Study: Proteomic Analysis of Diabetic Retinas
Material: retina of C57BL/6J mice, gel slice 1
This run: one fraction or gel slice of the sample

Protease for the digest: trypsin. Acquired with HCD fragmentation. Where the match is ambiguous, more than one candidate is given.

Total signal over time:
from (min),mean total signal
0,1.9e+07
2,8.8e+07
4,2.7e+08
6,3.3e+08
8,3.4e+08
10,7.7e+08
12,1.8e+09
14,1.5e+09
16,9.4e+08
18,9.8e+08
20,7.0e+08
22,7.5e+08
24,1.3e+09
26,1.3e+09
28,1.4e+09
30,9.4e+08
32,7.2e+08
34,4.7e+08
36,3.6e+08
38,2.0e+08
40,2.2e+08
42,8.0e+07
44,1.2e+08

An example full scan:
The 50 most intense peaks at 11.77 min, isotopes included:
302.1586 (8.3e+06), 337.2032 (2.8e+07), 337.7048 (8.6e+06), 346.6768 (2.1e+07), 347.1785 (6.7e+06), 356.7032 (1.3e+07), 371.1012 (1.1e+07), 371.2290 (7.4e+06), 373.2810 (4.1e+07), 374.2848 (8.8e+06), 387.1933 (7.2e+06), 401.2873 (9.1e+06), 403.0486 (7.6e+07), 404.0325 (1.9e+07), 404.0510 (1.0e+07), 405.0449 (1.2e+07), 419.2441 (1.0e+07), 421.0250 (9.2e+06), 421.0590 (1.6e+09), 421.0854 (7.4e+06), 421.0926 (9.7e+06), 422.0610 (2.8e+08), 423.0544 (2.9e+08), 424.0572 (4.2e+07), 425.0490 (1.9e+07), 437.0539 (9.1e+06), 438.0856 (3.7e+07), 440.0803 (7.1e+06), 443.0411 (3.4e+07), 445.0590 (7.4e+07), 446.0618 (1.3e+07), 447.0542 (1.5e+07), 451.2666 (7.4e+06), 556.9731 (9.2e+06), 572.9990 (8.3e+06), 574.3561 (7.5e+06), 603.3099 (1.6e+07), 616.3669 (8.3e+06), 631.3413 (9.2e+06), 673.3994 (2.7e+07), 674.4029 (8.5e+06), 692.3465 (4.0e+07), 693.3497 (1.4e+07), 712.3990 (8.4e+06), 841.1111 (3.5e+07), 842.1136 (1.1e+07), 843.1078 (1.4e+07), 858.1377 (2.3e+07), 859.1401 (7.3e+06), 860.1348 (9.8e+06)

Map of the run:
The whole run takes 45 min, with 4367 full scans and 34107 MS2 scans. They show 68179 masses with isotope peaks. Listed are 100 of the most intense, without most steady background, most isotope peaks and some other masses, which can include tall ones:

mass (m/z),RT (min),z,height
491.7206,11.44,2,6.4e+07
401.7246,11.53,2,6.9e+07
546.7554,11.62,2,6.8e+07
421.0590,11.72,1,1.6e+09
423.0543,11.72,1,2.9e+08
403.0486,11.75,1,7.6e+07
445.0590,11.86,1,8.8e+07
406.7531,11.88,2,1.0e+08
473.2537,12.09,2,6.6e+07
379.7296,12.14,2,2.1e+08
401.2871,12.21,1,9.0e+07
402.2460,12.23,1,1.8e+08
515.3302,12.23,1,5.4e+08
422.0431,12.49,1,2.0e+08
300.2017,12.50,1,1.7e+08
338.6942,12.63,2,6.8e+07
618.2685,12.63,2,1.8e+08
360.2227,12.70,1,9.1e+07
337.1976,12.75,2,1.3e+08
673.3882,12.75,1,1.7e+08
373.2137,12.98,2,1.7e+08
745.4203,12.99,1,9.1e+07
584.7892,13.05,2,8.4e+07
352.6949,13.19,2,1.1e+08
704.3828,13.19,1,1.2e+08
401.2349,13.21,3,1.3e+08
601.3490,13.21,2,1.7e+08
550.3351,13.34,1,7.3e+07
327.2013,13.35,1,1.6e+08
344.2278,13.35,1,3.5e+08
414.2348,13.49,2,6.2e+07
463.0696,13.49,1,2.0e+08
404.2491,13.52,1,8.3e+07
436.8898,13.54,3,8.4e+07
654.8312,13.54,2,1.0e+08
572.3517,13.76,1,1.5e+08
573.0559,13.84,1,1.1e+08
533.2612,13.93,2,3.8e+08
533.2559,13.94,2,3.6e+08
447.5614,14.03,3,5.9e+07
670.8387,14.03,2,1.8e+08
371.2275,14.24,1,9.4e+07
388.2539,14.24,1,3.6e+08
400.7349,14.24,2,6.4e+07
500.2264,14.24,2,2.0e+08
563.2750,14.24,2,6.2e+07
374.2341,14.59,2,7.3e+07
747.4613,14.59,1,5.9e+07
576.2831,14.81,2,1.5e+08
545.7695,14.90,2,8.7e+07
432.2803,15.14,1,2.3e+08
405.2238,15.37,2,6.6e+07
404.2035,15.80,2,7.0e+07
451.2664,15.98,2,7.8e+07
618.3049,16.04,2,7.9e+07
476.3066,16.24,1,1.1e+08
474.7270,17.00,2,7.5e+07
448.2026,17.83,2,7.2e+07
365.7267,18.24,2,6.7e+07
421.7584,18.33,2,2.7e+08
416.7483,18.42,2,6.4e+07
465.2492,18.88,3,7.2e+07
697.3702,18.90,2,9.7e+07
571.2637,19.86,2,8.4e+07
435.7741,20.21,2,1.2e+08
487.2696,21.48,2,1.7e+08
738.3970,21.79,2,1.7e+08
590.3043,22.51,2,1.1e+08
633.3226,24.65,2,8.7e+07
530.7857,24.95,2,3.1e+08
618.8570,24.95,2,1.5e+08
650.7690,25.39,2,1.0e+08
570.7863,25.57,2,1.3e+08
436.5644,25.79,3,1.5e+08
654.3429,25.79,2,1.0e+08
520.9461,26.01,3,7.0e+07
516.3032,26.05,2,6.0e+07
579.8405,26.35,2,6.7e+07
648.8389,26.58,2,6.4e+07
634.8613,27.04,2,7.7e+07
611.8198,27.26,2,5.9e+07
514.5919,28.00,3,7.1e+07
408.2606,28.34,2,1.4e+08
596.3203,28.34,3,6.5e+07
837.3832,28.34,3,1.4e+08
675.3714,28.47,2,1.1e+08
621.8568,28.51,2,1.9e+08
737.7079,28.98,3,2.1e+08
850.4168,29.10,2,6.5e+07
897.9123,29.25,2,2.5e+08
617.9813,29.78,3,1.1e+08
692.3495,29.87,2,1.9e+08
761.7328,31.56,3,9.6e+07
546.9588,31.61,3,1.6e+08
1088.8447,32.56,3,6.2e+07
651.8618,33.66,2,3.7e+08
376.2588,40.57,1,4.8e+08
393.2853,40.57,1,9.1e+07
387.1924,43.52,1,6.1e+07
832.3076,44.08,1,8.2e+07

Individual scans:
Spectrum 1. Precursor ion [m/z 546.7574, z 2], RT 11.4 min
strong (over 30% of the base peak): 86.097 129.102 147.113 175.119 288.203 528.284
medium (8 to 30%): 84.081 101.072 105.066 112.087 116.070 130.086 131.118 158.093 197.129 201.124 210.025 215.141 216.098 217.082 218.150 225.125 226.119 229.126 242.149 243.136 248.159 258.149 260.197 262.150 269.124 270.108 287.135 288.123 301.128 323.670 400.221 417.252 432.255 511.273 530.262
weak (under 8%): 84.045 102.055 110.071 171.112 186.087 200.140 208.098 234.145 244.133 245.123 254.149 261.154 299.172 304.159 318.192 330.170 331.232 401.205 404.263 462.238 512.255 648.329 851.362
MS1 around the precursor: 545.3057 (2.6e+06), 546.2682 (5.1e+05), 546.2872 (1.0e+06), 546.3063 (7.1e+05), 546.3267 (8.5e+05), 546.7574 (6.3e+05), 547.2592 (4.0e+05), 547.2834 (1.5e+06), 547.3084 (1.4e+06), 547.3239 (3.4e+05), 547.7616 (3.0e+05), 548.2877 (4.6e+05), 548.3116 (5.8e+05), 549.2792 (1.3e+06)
Candidate sequences:
1. LQGATC[+57.0215]SNNK 0.99
From: Cytoplasmic dynein 1 heavy chain 1 (Dync1h1, Q9JHU4)
Labelled peaks:
y1 147.113
y2 261.154
y4 462.238
y8 851.362
b2 242.149
b3 299.172
y1-H2O 129.102
y1-NH3 130.086
y2-NH3 244.133
b2-NH3 225.125
imm(Q-NH3) 84.045
imm(K-NH3) 84.081
imm(L/I) 86.097
imm(Q) 101.072

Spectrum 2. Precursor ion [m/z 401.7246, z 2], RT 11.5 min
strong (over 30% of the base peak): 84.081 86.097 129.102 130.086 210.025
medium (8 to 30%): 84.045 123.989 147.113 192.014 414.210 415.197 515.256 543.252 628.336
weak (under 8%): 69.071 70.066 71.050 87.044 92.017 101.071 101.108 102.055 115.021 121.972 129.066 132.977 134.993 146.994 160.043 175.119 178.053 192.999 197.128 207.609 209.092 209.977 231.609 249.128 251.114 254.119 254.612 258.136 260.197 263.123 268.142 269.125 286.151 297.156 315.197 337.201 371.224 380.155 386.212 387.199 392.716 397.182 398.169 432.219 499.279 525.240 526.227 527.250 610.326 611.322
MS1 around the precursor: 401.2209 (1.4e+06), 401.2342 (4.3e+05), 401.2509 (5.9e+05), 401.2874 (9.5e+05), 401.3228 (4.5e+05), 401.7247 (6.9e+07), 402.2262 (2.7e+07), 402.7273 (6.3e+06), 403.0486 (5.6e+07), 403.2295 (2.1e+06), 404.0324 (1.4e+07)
Candidate sequences:
1. REAGEIK 0.80
2. something unlisted 0.20
From: Ubiquitin carboxyl-terminal hydrolase 45 (Usp45, Q8K387), if the peptide is right
Labelled peaks:
y1 147.113
y2 260.197
b2 286.151
b4 414.210
b4++ 207.609
b5 543.252
y1-H2O 129.102
y1-NH3 130.086
y6-H2O 628.336
b2-H2O 268.142
b2-NH3 269.125
b4-NH3 397.182
b5-H2O 525.240
b5-NH3 526.227
b5-H2O++ 263.123
a4 386.212
a5 515.256
precursor-H2O++ 392.716
imm(E-H2O) 84.045
imm(K-NH3) 84.081
imm(L/I) 86.097
imm(K) 101.108
imm(E) 102.055

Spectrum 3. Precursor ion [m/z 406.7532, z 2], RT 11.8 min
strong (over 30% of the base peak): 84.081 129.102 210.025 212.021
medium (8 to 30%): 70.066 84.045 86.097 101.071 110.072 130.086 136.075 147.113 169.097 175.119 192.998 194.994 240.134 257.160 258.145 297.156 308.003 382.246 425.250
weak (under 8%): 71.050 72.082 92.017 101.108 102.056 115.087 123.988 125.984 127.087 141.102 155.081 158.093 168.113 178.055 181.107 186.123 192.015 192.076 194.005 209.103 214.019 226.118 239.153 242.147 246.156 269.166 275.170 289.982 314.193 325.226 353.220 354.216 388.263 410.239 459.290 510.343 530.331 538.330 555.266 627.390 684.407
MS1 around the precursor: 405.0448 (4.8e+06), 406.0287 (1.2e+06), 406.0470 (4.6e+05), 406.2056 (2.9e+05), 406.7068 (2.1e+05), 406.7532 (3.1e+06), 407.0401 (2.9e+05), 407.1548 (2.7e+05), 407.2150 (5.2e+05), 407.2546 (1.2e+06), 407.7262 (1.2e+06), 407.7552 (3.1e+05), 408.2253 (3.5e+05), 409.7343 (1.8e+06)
Candidate sequences:
1. KGPAAIQK 0.99
From: Keratin, type I cytoskeletal 9 (KRT9, P35527, Homo sapiens) (or a close relative), a common contaminant
Labelled peaks:
y1 147.113
y2 275.170
y4 459.290
y5 530.331
y6 627.390
y6++ 314.193
y7 684.407
b2 186.123
b4 354.216
b5 425.250
b6 538.330
y1-H2O 129.102
y1-NH3 130.086
y2-NH3 258.145
y5-NH3++ 257.160
b2-H2O 168.113
b2-NH3 169.097
a1 101.108
internal GPA 226.118
internal PAA 240.134
internal GPAA 297.156
internal PAAI 353.220
imm(P) 70.066
imm(Q-NH3) 84.045
imm(K-NH3) 84.081
imm(L/I) 86.097
imm(Q) 101.071

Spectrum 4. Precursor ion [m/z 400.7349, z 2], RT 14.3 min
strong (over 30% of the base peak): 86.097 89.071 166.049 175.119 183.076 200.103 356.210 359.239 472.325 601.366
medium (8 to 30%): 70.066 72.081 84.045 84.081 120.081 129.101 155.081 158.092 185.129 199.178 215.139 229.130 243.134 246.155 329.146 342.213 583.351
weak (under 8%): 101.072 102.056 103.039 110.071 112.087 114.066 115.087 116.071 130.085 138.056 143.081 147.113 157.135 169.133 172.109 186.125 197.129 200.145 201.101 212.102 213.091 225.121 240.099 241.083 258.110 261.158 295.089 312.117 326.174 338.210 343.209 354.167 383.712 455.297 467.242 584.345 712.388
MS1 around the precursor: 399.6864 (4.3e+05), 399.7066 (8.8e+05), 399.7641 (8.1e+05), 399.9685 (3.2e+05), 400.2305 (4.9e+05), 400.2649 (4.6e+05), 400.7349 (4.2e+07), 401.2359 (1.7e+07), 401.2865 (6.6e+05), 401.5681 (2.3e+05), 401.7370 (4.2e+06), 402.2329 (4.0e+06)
Candidate sequences:
1. AQEILAR 0.98
From: Sodium/potassium-transporting ATPase subunit alpha-3 (Atp1a3, Q6PIC6)
Labelled peaks:
y1 175.119
y2 246.155
y3 359.239
y4 472.325
y5 601.366
b2 200.103
b3 329.146
y1-NH3 158.092
y2-NH3 229.130
y3-NH3 342.213
y4-NH3 455.297
y5-H2O 583.351
y5-NH3 584.345
y6-NH3 712.388
y6-H2O++ 356.210
b2-NH3 183.076
b3-NH3 312.117
a2 172.109
internal LA-CO 157.135
internal LA 185.129
internal EI-CO 215.139
internal EI-H2O 225.121
internal QE-H2O 240.099
internal EI 243.134
internal QE 258.110
imm(E-H2O) 84.045
imm(L/I) 86.097
imm(Q) 101.072
imm(E) 102.056
imm(R-NH3) 112.087

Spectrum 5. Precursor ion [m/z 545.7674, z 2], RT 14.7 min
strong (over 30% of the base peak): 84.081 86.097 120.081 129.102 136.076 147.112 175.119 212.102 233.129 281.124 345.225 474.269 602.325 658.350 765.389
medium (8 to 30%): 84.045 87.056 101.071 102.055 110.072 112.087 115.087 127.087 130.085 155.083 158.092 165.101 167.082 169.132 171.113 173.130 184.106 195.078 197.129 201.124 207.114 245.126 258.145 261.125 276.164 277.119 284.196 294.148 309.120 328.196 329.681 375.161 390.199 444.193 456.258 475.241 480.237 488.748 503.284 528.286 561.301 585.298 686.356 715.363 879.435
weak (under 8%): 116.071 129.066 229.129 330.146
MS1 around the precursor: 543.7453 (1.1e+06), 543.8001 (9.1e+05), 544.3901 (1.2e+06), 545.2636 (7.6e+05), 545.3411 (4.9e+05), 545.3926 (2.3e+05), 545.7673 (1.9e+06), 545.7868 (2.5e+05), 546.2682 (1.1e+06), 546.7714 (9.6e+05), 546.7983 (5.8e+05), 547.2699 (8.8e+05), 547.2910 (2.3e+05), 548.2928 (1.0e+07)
Candidate sequences:
1. GGPNYQEGLR 0.99
From: ATP-citrate synthase (Acly, Q91V92)
Labelled peaks:
y1 175.119
y3 345.225
y4 474.269
y5 602.325
y6 765.389
y7 879.435
y8++ 488.748
b3 212.102
y1-NH3 158.092
y3-NH3 328.196
y4-H2O 456.258
y5-NH3 585.298
y8-NH3++ 480.237
b4-NH3 309.120
a2 87.056
a3 184.106
internal GP-CO 127.087
internal GP 155.083
internal GL 171.113
imm(E-H2O) 84.045
imm(L/I) 86.097
imm(Q) 101.071
imm(E) 102.055
imm(R-NH3) 112.087
imm(Y) 136.076

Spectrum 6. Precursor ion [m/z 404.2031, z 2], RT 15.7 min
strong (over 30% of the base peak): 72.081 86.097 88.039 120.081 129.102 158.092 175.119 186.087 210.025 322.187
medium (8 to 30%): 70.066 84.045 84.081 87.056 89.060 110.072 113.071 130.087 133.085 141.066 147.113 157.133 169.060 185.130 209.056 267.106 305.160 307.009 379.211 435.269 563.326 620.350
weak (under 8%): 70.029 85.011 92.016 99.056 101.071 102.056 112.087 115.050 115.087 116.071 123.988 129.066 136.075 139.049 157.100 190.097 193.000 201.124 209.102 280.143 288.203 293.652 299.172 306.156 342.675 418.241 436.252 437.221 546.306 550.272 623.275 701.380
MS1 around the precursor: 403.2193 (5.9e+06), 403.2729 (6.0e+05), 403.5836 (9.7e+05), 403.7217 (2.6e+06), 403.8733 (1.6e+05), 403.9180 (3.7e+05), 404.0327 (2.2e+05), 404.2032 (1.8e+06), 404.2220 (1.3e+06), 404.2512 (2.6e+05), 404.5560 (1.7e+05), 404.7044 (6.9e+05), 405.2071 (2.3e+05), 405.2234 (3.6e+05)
Candidate sequences:
1. LAADDFR 0.90
From: Keratin, type I cytoskeletal 14 (KRT14, P02533, Homo sapiens) (or a close relative), a common contaminant
Labelled peaks:
y1 175.119
y2 322.187
y3 437.221
y5 623.275
b2 185.130
y1-NH3 158.092
y2-NH3 305.160
a2 157.133
imm(L/I) 86.097
imm(D) 88.039
imm(R-NH3) 112.087
imm(F) 120.081

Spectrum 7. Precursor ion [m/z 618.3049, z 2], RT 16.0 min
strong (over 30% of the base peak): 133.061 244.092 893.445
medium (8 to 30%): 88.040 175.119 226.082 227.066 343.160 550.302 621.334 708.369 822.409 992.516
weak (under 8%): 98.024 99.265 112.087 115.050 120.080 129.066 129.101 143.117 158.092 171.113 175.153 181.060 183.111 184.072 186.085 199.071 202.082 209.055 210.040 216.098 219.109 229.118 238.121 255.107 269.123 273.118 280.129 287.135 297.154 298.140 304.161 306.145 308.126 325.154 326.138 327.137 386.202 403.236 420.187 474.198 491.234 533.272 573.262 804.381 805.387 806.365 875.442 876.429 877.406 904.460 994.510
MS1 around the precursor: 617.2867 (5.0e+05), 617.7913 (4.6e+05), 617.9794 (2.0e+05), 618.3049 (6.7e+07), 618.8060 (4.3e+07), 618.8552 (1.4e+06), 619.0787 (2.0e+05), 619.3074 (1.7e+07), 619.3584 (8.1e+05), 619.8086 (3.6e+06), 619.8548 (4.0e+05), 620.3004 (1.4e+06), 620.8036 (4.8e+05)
Candidate sequences:
1. DQVANSAFVER 0.99
From: Heat shock protein HSP 90-alpha (Hsp90aa1, P07901)
Labelled peaks:
y1 175.119
y2 304.161
y4 550.302
y5 621.334
y6 708.369
y7 822.409
y8 893.445
y9 992.516
b2 244.092
b3 343.160
y1-NH3 158.092
y2-NH3 287.135
y3-NH3 386.202
y4-NH3 533.272
y7-NH3 805.387
y8-H2O 875.442
b2-H2O 226.082
b2-NH3 227.066
b3-H2O 325.154
b3-NH3 326.138
a1 88.040
a2 216.098
internal VA-CO 143.117
internal VA 171.113
internal NS-H2O 184.072
internal AN 186.085
internal NS 202.082
internal VE 229.118
internal ANS-H2O 255.107
internal ANS 273.118
internal SAF 306.145
internal NSAF 420.187
imm(R-NH3) 112.087
imm(F) 120.080

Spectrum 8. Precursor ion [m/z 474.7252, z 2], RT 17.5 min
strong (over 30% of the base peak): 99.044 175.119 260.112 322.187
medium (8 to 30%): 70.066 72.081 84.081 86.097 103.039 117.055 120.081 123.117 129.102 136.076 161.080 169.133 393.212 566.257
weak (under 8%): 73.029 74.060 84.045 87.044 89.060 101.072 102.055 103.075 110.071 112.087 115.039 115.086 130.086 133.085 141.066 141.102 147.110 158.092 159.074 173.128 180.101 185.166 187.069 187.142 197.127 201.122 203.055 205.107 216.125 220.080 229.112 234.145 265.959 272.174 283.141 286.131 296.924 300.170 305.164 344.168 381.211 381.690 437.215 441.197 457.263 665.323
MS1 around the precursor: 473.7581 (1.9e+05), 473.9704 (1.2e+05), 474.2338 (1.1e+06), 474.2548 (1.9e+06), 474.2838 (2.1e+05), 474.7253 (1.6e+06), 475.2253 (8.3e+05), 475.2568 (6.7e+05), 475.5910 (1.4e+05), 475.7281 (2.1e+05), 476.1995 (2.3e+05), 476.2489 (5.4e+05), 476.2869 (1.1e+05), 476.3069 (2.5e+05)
Candidate sequences:
1. ADPVEDFR 0.99
From: Retinal-specific phospholipid-transporting ATPase ABCA4 (Abca4, O35600)
Labelled peaks:
y1 175.119
y2 322.187
y3 437.215
y4 566.257
y5 665.323
y6++ 381.690
b2 187.069
y1-NH3 158.092
y2-NH3 305.164
a2 159.074
internal DPVE 441.197
imm(P) 70.066
imm(V) 72.081
imm(E-H2O) 84.045
imm(E) 102.055
imm(R-NH3) 112.087
imm(F) 120.081

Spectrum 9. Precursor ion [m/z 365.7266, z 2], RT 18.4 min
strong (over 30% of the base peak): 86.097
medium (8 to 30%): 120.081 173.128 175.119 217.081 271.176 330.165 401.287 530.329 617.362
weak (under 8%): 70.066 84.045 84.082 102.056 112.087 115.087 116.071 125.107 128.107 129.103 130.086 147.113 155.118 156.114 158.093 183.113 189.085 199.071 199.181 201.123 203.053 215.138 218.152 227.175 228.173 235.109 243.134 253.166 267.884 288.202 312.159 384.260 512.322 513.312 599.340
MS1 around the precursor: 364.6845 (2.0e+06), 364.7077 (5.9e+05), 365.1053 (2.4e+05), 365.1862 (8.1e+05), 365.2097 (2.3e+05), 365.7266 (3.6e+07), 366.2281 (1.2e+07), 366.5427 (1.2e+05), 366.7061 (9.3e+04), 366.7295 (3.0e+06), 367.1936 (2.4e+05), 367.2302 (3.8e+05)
Candidate sequences:
1. LSALQAK 0.85
2. something unlisted 0.15
From: FERM and PDZ domain-containing protein 4 (Frmpd4, A2AFR3)
Labelled peaks:
y1 147.113
y2 218.152
y5 530.329
y6 617.362
b2 201.123
y1-H2O 129.103
y1-NH3 130.086
b2-H2O 183.113
a2 173.128
imm(Q-NH3) 84.045
imm(K-NH3) 84.082
imm(L/I) 86.097

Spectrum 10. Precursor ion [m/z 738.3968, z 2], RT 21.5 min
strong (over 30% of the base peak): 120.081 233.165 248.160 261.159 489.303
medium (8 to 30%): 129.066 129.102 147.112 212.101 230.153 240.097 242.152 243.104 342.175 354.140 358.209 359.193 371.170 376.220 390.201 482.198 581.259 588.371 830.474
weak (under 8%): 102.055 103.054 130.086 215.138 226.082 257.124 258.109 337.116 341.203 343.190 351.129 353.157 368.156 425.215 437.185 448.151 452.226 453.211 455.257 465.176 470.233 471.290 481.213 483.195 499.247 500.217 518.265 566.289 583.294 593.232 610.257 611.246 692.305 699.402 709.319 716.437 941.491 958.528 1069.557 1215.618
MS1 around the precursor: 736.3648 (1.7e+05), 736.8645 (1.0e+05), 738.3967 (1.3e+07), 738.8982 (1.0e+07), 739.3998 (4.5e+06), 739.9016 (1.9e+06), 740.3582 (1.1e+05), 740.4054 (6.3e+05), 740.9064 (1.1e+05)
Candidate sequences:
1. FLEQQNQVLQTK 0.99
From: Keratin, type II cytoskeletal 1 (KRT1, P04264, Homo sapiens) (or a close relative), a common contaminant
Labelled peaks:
y1 147.112
y2 248.160
y3 376.220
y4 489.303
y5 588.371
y6 716.437
y7 830.474
y8 958.528
y10 1215.618
b2 261.159
b3 390.201
b4 518.265
y1-H2O 129.102
y1-NH3 130.086
y2-H2O 230.153
y3-H2O 358.209
y3-NH3 359.193
y4-H2O 471.290
y6-NH3 699.402
y8-NH3 941.491
y9-NH3 1069.557
a2 233.165
internal EQ-H2O 240.097
internal QQ 257.124
internal EQ 258.109
internal NQV 342.175
internal NQVL 455.257
internal QNQV 470.233
internal LEQQ 499.247
imm(E) 102.055
imm(F) 120.081

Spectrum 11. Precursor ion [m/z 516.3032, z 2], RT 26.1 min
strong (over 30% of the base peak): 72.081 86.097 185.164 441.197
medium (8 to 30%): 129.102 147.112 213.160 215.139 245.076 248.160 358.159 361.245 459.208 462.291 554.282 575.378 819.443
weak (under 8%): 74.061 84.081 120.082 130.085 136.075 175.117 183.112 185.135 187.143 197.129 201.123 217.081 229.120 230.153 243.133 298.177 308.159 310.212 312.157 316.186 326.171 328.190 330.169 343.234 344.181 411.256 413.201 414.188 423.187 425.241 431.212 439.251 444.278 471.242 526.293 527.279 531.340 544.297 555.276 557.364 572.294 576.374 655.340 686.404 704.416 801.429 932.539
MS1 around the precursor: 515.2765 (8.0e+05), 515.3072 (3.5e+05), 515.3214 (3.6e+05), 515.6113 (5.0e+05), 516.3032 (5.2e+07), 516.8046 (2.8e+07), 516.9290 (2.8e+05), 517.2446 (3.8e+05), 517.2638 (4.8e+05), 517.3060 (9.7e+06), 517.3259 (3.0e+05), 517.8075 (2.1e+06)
Candidate sequences:
1. VLDELTLTK 0.99
From: Keratin, type I cytoskeletal 10 (KRT10, P13645, Homo sapiens) (or a close relative), a common contaminant
Labelled peaks:
y1 147.112
y2 248.160
y3 361.245
y4 462.291
y5 575.378
y6 704.416
y7 819.443
y8 932.539
b2 213.160
b3 328.190
y1-H2O 129.102
y1-NH3 130.085
y2-H2O 230.153
y3-H2O 343.234
y4-H2O 444.278
y5-H2O 557.364
y6-H2O 686.404
y7-H2O 801.429
a2 185.164
internal LT-CO 187.143
internal LT-H2O 197.129
internal LD-CO 201.123
internal LT 215.139
internal DE-CO 217.081
internal LD 229.120
internal EL 243.133
internal DE 245.076
internal TLT-H2O 298.177
internal TLT 316.186
internal ELT-H2O 326.171
internal ELT 344.181
internal LDE 358.159
internal DELT 459.208
internal LDEL 471.242
imm(V) 72.081
imm(T) 74.061
imm(K-NH3) 84.081
imm(L/I) 86.097

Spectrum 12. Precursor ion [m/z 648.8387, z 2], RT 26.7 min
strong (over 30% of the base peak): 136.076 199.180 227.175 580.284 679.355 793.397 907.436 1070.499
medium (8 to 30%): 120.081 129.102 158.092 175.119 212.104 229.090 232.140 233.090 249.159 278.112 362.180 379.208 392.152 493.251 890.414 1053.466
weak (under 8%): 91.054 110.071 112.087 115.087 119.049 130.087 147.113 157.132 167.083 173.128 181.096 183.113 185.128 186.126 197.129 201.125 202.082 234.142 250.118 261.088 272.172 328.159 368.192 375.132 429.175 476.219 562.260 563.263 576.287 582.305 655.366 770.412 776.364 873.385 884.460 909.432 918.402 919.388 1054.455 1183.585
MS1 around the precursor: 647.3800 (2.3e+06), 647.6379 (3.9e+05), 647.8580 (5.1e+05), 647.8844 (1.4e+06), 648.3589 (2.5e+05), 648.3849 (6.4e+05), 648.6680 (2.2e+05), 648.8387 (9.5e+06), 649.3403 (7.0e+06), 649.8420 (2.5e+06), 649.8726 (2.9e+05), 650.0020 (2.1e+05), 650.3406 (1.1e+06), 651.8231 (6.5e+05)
Candidate sequences:
1. LLYNNVSNFGR 0.99
From: Clathrin heavy chain 1 (Cltc, Q68FD5)
Labelled peaks:
y1 175.119
y2 232.140
y3 379.208
y4 493.251
y5 580.284
y6 679.355
y7 793.397
y8 907.436
y9 1070.499
y10 1183.585
b2 227.175
y1-NH3 158.092
y3-NH3 362.180
y5-NH3 563.263
y7-NH3 776.364
y8-NH3 890.414
y9-NH3 1053.466
a2 199.180
internal SN 202.082
internal YN-CO 250.118
internal YN 278.112
internal NNV 328.159
imm(R-NH3) 112.087
imm(F) 120.081
imm(Y) 136.076

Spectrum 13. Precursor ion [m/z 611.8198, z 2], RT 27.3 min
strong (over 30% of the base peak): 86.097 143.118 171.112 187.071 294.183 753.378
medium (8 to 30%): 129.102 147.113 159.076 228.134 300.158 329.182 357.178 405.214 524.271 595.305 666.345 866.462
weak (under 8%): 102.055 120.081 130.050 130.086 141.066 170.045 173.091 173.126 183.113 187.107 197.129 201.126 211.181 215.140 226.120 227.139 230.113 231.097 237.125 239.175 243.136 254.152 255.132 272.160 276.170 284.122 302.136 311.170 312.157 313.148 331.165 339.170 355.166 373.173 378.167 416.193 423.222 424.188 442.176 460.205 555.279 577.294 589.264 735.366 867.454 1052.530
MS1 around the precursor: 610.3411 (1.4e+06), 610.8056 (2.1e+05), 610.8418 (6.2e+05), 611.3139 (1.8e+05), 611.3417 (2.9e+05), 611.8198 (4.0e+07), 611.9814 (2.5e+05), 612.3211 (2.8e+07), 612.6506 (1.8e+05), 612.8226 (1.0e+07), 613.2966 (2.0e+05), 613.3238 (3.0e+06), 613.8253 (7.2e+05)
Candidate sequences:
1. GLGEISAATEFK 0.99
From: Neural cell adhesion molecule 1 (Ncam1, P13595)
Labelled peaks:
y1 147.113
y2 294.183
y3 423.222
y4 524.271
y5 595.305
y6 666.345
y7 753.378
y8 866.462
y10 1052.530
b2 171.112
b3 228.134
b4 357.178
y1-H2O 129.102
y1-NH3 130.086
y2-H2O 276.170
y3-H2O 405.214
y5-H2O 577.294
y7-H2O 735.366
b4-H2O 339.170
a2 143.118
a4 329.182
internal SA-H2O 141.066
internal SA 159.076
internal AT 173.091
internal GE 187.071
internal EI-CO 215.140
internal SAA 230.113
internal TE 231.097
internal EI 243.136
internal ISA-H2O 254.152
internal ISA 272.160
internal ATE-H2O 284.122
internal LGE 300.158
internal ATE 302.136
internal AATE 373.173
internal TEF 378.167
imm(L/I) 86.097
imm(E) 102.055
imm(F) 120.081

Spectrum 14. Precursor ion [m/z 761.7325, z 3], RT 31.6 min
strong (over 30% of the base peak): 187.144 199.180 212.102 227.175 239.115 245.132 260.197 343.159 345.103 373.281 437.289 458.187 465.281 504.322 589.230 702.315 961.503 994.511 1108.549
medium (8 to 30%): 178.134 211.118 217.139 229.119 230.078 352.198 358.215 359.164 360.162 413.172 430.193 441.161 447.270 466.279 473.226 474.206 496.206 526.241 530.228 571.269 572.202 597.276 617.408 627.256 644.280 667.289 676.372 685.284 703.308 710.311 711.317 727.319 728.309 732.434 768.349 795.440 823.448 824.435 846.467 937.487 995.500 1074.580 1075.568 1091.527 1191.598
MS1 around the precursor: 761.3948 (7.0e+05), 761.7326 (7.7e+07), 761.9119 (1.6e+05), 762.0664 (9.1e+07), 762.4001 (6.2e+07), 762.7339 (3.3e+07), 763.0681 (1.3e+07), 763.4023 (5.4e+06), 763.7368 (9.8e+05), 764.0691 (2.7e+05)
Candidate sequences:
1. IITHPNFNGNTLDNDIMLIK 0.99
From: Trypsin (P00761, Sus scrofa), a common contaminant
Labelled peaks:
y2 260.197
y3 373.281
y3++ 187.144
y4 504.322
y5 617.408
y6 732.434
y7 846.467
y8 961.503
y9 1074.580
b2 227.175
b4 465.281
b6 676.372
b7 823.448
b8 937.487
b9 994.511
b10 1108.549
b4-H2O 447.270
b10-NH3 1091.527
b11-H2O 1191.598
a2 199.180
a4 437.289
internal TH-CO 211.118
internal PN 212.102
internal IM-CO 217.139
internal LD 229.119
internal DN 230.078
internal TH 239.115
internal IM 245.132
internal LDN 343.159
internal DND 345.103
internal ITH 352.198
internal IML 358.215
internal LDND 458.187
internal PNFNGN 644.280

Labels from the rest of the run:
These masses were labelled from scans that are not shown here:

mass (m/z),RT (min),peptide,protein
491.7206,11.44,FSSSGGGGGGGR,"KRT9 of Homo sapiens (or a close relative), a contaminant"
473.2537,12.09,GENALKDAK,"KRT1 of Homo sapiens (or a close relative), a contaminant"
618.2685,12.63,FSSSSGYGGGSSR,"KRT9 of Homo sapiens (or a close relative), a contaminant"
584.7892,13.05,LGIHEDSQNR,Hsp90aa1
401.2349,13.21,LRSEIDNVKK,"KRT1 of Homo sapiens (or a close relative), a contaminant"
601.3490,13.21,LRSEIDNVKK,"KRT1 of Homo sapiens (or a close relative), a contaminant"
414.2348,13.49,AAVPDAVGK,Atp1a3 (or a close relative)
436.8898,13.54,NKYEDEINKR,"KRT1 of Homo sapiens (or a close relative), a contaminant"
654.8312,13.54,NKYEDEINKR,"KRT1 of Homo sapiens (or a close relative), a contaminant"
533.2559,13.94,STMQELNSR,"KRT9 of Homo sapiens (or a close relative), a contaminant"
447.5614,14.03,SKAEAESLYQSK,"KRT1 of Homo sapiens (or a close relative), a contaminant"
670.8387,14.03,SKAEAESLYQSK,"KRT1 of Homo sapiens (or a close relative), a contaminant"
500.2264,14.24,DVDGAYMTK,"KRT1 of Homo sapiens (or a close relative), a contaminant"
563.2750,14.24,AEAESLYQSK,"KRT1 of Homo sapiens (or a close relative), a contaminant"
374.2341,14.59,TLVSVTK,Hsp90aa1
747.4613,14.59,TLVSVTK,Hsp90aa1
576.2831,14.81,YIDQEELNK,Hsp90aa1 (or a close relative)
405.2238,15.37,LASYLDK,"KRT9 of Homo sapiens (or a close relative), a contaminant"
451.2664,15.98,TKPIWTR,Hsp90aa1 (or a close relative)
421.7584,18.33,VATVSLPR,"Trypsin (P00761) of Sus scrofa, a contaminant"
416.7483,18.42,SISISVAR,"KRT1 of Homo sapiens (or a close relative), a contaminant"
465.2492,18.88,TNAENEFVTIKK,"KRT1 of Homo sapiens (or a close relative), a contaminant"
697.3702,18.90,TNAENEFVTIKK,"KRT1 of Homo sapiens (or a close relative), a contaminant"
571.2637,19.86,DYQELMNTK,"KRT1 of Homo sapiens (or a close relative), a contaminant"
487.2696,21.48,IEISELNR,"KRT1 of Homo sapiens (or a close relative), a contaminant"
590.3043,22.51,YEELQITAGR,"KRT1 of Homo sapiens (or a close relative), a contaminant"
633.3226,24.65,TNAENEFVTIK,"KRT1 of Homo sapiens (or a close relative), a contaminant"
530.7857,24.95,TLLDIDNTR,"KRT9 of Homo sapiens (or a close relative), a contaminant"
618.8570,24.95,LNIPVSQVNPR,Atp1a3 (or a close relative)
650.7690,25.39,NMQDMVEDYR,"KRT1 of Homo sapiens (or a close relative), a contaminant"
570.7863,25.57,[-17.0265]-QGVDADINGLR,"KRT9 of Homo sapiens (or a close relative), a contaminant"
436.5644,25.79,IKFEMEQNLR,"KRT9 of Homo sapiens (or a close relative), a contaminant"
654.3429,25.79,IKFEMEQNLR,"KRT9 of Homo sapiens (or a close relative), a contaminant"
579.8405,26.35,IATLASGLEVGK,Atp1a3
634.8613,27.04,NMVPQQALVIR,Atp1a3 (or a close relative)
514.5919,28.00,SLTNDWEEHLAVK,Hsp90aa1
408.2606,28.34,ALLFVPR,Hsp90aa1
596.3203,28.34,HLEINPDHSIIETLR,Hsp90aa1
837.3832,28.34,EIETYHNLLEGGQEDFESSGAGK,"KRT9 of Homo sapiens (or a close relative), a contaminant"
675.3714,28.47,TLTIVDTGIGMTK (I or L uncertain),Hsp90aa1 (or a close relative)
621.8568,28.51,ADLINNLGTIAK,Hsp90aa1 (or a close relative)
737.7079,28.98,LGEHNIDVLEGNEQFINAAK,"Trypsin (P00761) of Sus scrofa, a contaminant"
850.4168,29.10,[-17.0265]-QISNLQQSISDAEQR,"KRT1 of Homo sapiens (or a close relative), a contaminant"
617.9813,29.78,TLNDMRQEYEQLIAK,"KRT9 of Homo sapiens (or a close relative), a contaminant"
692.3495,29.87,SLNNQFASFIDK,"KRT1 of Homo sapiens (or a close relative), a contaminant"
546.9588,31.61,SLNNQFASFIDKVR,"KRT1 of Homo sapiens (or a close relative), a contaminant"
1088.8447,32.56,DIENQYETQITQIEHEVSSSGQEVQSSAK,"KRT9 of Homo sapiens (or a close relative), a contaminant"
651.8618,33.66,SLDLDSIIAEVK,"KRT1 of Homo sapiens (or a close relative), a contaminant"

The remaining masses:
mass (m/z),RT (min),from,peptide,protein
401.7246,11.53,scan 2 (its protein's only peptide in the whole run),REAGEIK (uncertain),"Usp45, if the peptide is right (rests on one peptide)"
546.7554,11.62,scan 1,LQGATC[+57.0215]SNNK,Dync1h1
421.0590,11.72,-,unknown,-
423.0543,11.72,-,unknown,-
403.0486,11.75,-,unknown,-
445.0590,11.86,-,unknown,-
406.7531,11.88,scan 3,KGPAAIQK,"KRT9 of Homo sapiens (or a close relative), a contaminant"
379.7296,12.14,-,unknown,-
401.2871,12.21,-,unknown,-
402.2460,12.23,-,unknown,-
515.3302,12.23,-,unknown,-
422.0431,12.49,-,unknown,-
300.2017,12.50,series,"probably a PEG-type polymer or detergent, in a series with steps of C2H4O",-
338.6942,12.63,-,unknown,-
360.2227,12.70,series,"probably a PEG-type polymer or detergent, in a series with steps of C2H4O",-
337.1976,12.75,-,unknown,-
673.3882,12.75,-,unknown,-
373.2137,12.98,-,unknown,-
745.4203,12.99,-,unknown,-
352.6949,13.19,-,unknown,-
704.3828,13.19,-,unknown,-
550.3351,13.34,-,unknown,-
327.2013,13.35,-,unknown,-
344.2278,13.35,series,"probably a PEG-type polymer or detergent, in a series with steps of C2H4O",-
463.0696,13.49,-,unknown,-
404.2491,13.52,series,"probably a PEG-type polymer or detergent, in a series with steps of C2H4O",-
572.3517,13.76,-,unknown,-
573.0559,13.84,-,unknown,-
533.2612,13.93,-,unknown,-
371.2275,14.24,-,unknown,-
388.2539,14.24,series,"probably a PEG-type polymer or detergent, in a series with steps of C2H4O",-
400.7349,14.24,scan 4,AQEILAR,Atp1a3
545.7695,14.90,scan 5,GGPNYQEGLR,Acly
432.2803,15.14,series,"probably a PEG-type polymer or detergent, in a series with steps of C2H4O",-
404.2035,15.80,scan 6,LAADDFR,"KRT14 of Homo sapiens (or a close relative), a contaminant"
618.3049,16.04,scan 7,DQVANSAFVER,Hsp90aa1
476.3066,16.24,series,"probably a PEG-type polymer or detergent, in a series with steps of C2H4O",-
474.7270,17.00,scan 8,ADPVEDFR,Abca4
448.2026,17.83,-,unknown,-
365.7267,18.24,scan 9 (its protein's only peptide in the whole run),LSALQAK,Frmpd4 (rests on one peptide)
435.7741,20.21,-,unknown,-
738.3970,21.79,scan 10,FLEQQNQVLQTK,"KRT1 of Homo sapiens (or a close relative), a contaminant"
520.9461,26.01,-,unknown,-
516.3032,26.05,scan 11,VLDELTLTK,"KRT10 of Homo sapiens (or a close relative), a contaminant"
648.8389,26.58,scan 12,LLYNNVSNFGR,Cltc
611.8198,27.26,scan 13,GLGEISAATEFK,Ncam1
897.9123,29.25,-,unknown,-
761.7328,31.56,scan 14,IITHPNFNGNTLDNDIMLIK,"Trypsin (P00761) of Sus scrofa, a contaminant"
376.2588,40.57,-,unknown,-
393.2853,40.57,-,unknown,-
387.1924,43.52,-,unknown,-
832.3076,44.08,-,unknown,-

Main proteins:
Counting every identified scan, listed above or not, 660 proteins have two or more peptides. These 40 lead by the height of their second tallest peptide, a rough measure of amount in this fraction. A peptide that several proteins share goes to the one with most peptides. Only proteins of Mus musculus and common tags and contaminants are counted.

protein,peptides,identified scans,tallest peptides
"Keratin, type II cytoskeletal 1 (KRT1, P04264, Homo sapiens), a common contaminant",69,440,3.7e+08 3.3e+08 2.0e+08
"Keratin, type I cytoskeletal 9 (KRT9, P35527, Homo sapiens), a common contaminant",49,332,3.6e+08 3.1e+08 2.3e+08
"Trypsin (P00761, Sus scrofa), a common contaminant",21,105,2.7e+08 2.4e+08 2.1e+08
"Heat shock protein HSP 90-alpha (Hsp90aa1, P07901)",74,282,2.0e+08 1.9e+08 1.5e+08
"Sodium/potassium-transporting ATPase subunit alpha-3 (Atp1a3, Q6PIC6)",66,284,1.5e+08 7.7e+07 7.4e+07
"Band 4.1-like protein 2 (Epb41l2, O70318)",74,193,5.8e+07 5.7e+07 4.1e+07
"Clathrin heavy chain 1 (Cltc, Q68FD5)",104,346,6.4e+07 5.3e+07 5.0e+07
"Rod cGMP-specific 3',5'-cyclic phosphodiesterase subunit alpha (Pde6a, P27664)",58,167,5.7e+07 5.3e+07 4.7e+07
"Keratin, type I cytoskeletal 10 (KRT10, P13645, Homo sapiens), a common contaminant",35,124,6.0e+07 5.3e+07 5.2e+07
"Rhodopsin (Rho, P15409)",6,17,5.6e+07 5.2e+07 4.3e+07
"Retinol-binding protein 3 (Rbp3, P49194)",78,387,5.2e+07 5.0e+07 4.5e+07
"Pyruvate kinase PKM (Pkm, P52480)",47,142,5.7e+07 4.8e+07 4.0e+07
"Keratin, type I cytoskeletal 14 (KRT14, P02533, Homo sapiens), a common contaminant",40,139,7.0e+07 4.4e+07 3.3e+07
"Neural cell adhesion molecule 1 (Ncam1, P13595)",51,164,5.9e+07 4.2e+07 2.9e+07
"Aconitate hydratase, mitochondrial (Aco2, Q99KI0)",39,136,4.4e+07 4.0e+07 3.9e+07
"Heterogeneous nuclear ribonucleoprotein U (Hnrnpu, Q8VEK3)",50,119,4.8e+07 4.0e+07 3.4e+07
"Heat shock protein HSP 90-beta (Hsp90ab1, P11499)",35,110,4.0e+07 3.9e+07 3.0e+07
"Dynamin-1 (Dnm1, P39053)",72,206,3.5e+07 3.5e+07 2.9e+07
"ATP-dependent 6-phosphofructokinase, liver type (Pfkl, P12382)",41,108,3.6e+07 3.5e+07 2.5e+07
"Sodium/potassium-transporting ATPase subunit alpha-1 (Atp1a1, Q8VDN2)",28,69,4.3e+07 3.1e+07 1.7e+07
"Splicing factor, proline- and glutamine-rich (Sfpq, Q8VIJ6)",39,92,3.0e+07 3.0e+07 2.9e+07
"Transitional endoplasmic reticulum ATPase (Vcp, Q01853)",54,168,3.4e+07 2.9e+07 2.7e+07
"Elongation factor 2 (Eef2, P58252)",46,158,3.3e+07 2.7e+07 2.3e+07
"Vesicle-fusing ATPase (Nsf, P46460)",56,135,2.7e+07 2.7e+07 2.5e+07
"Glycogen phosphorylase, muscle form (Pygm, Q9WUB3)",50,113,3.3e+07 2.7e+07 2.6e+07
"Ubiquitin-like modifier-activating enzyme 1 (Uba1, Q02053)",49,178,2.7e+07 2.6e+07 2.6e+07
"Endoplasmin (Hsp90b1, P08113)",42,84,3.0e+07 2.5e+07 2.0e+07
"Filensin (Bfsp1, A2AMT1)",34,100,2.8e+07 2.4e+07 2.1e+07
"Keratin, type II cytoskeletal 6A (KRT6A, P02538, Homo sapiens), a common contaminant",27,75,4.9e+07 2.1e+07 1.9e+07
"V-type proton ATPase 116 kDa subunit a 1 (Atp6v0a1, Q9Z1G4)",32,81,2.0e+07 1.9e+07 1.3e+07
"Cytoplasmic dynein 1 heavy chain 1 (Dync1h1, Q9JHU4)",237,561,6.8e+07 1.8e+07 1.5e+07
"Soluble lamin-associated protein of 75 kDa (Fam169a, Q5XG69)",16,38,1.8e+07 1.8e+07 1.6e+07
"Spectrin alpha chain, non-erythrocytic 1 (Sptan1, P16546)",171,385,1.7e+07 1.7e+07 1.4e+07
"ATP-citrate synthase (Acly, Q91V92)",47,113,8.7e+07 1.7e+07 1.4e+07
"Heat shock 70 kDa protein 4 (Hspa4, Q61316)",47,93,1.9e+07 1.7e+07 1.1e+07
"Rod cGMP-specific 3',5'-cyclic phosphodiesterase subunit beta (Pde6b, P23440)",30,77,2.2e+07 1.7e+07 1.5e+07
"Clathrin coat assembly protein AP180 (Snap91, Q61548)",20,75,2.1e+07 1.7e+07 1.1e+07
"Heat shock 70 kDa protein 4L (Hspa4l, P48722)",55,102,2.1e+07 1.6e+07 1.5e+07
"AP-2 complex subunit alpha-2 (Ap2a2, P17427)",41,96,1.7e+07 1.6e+07 1.2e+07
"Puromycin-sensitive aminopeptidase (Npepps, Q11011)",46,111,1.6e+07 1.5e+07 1.3e+07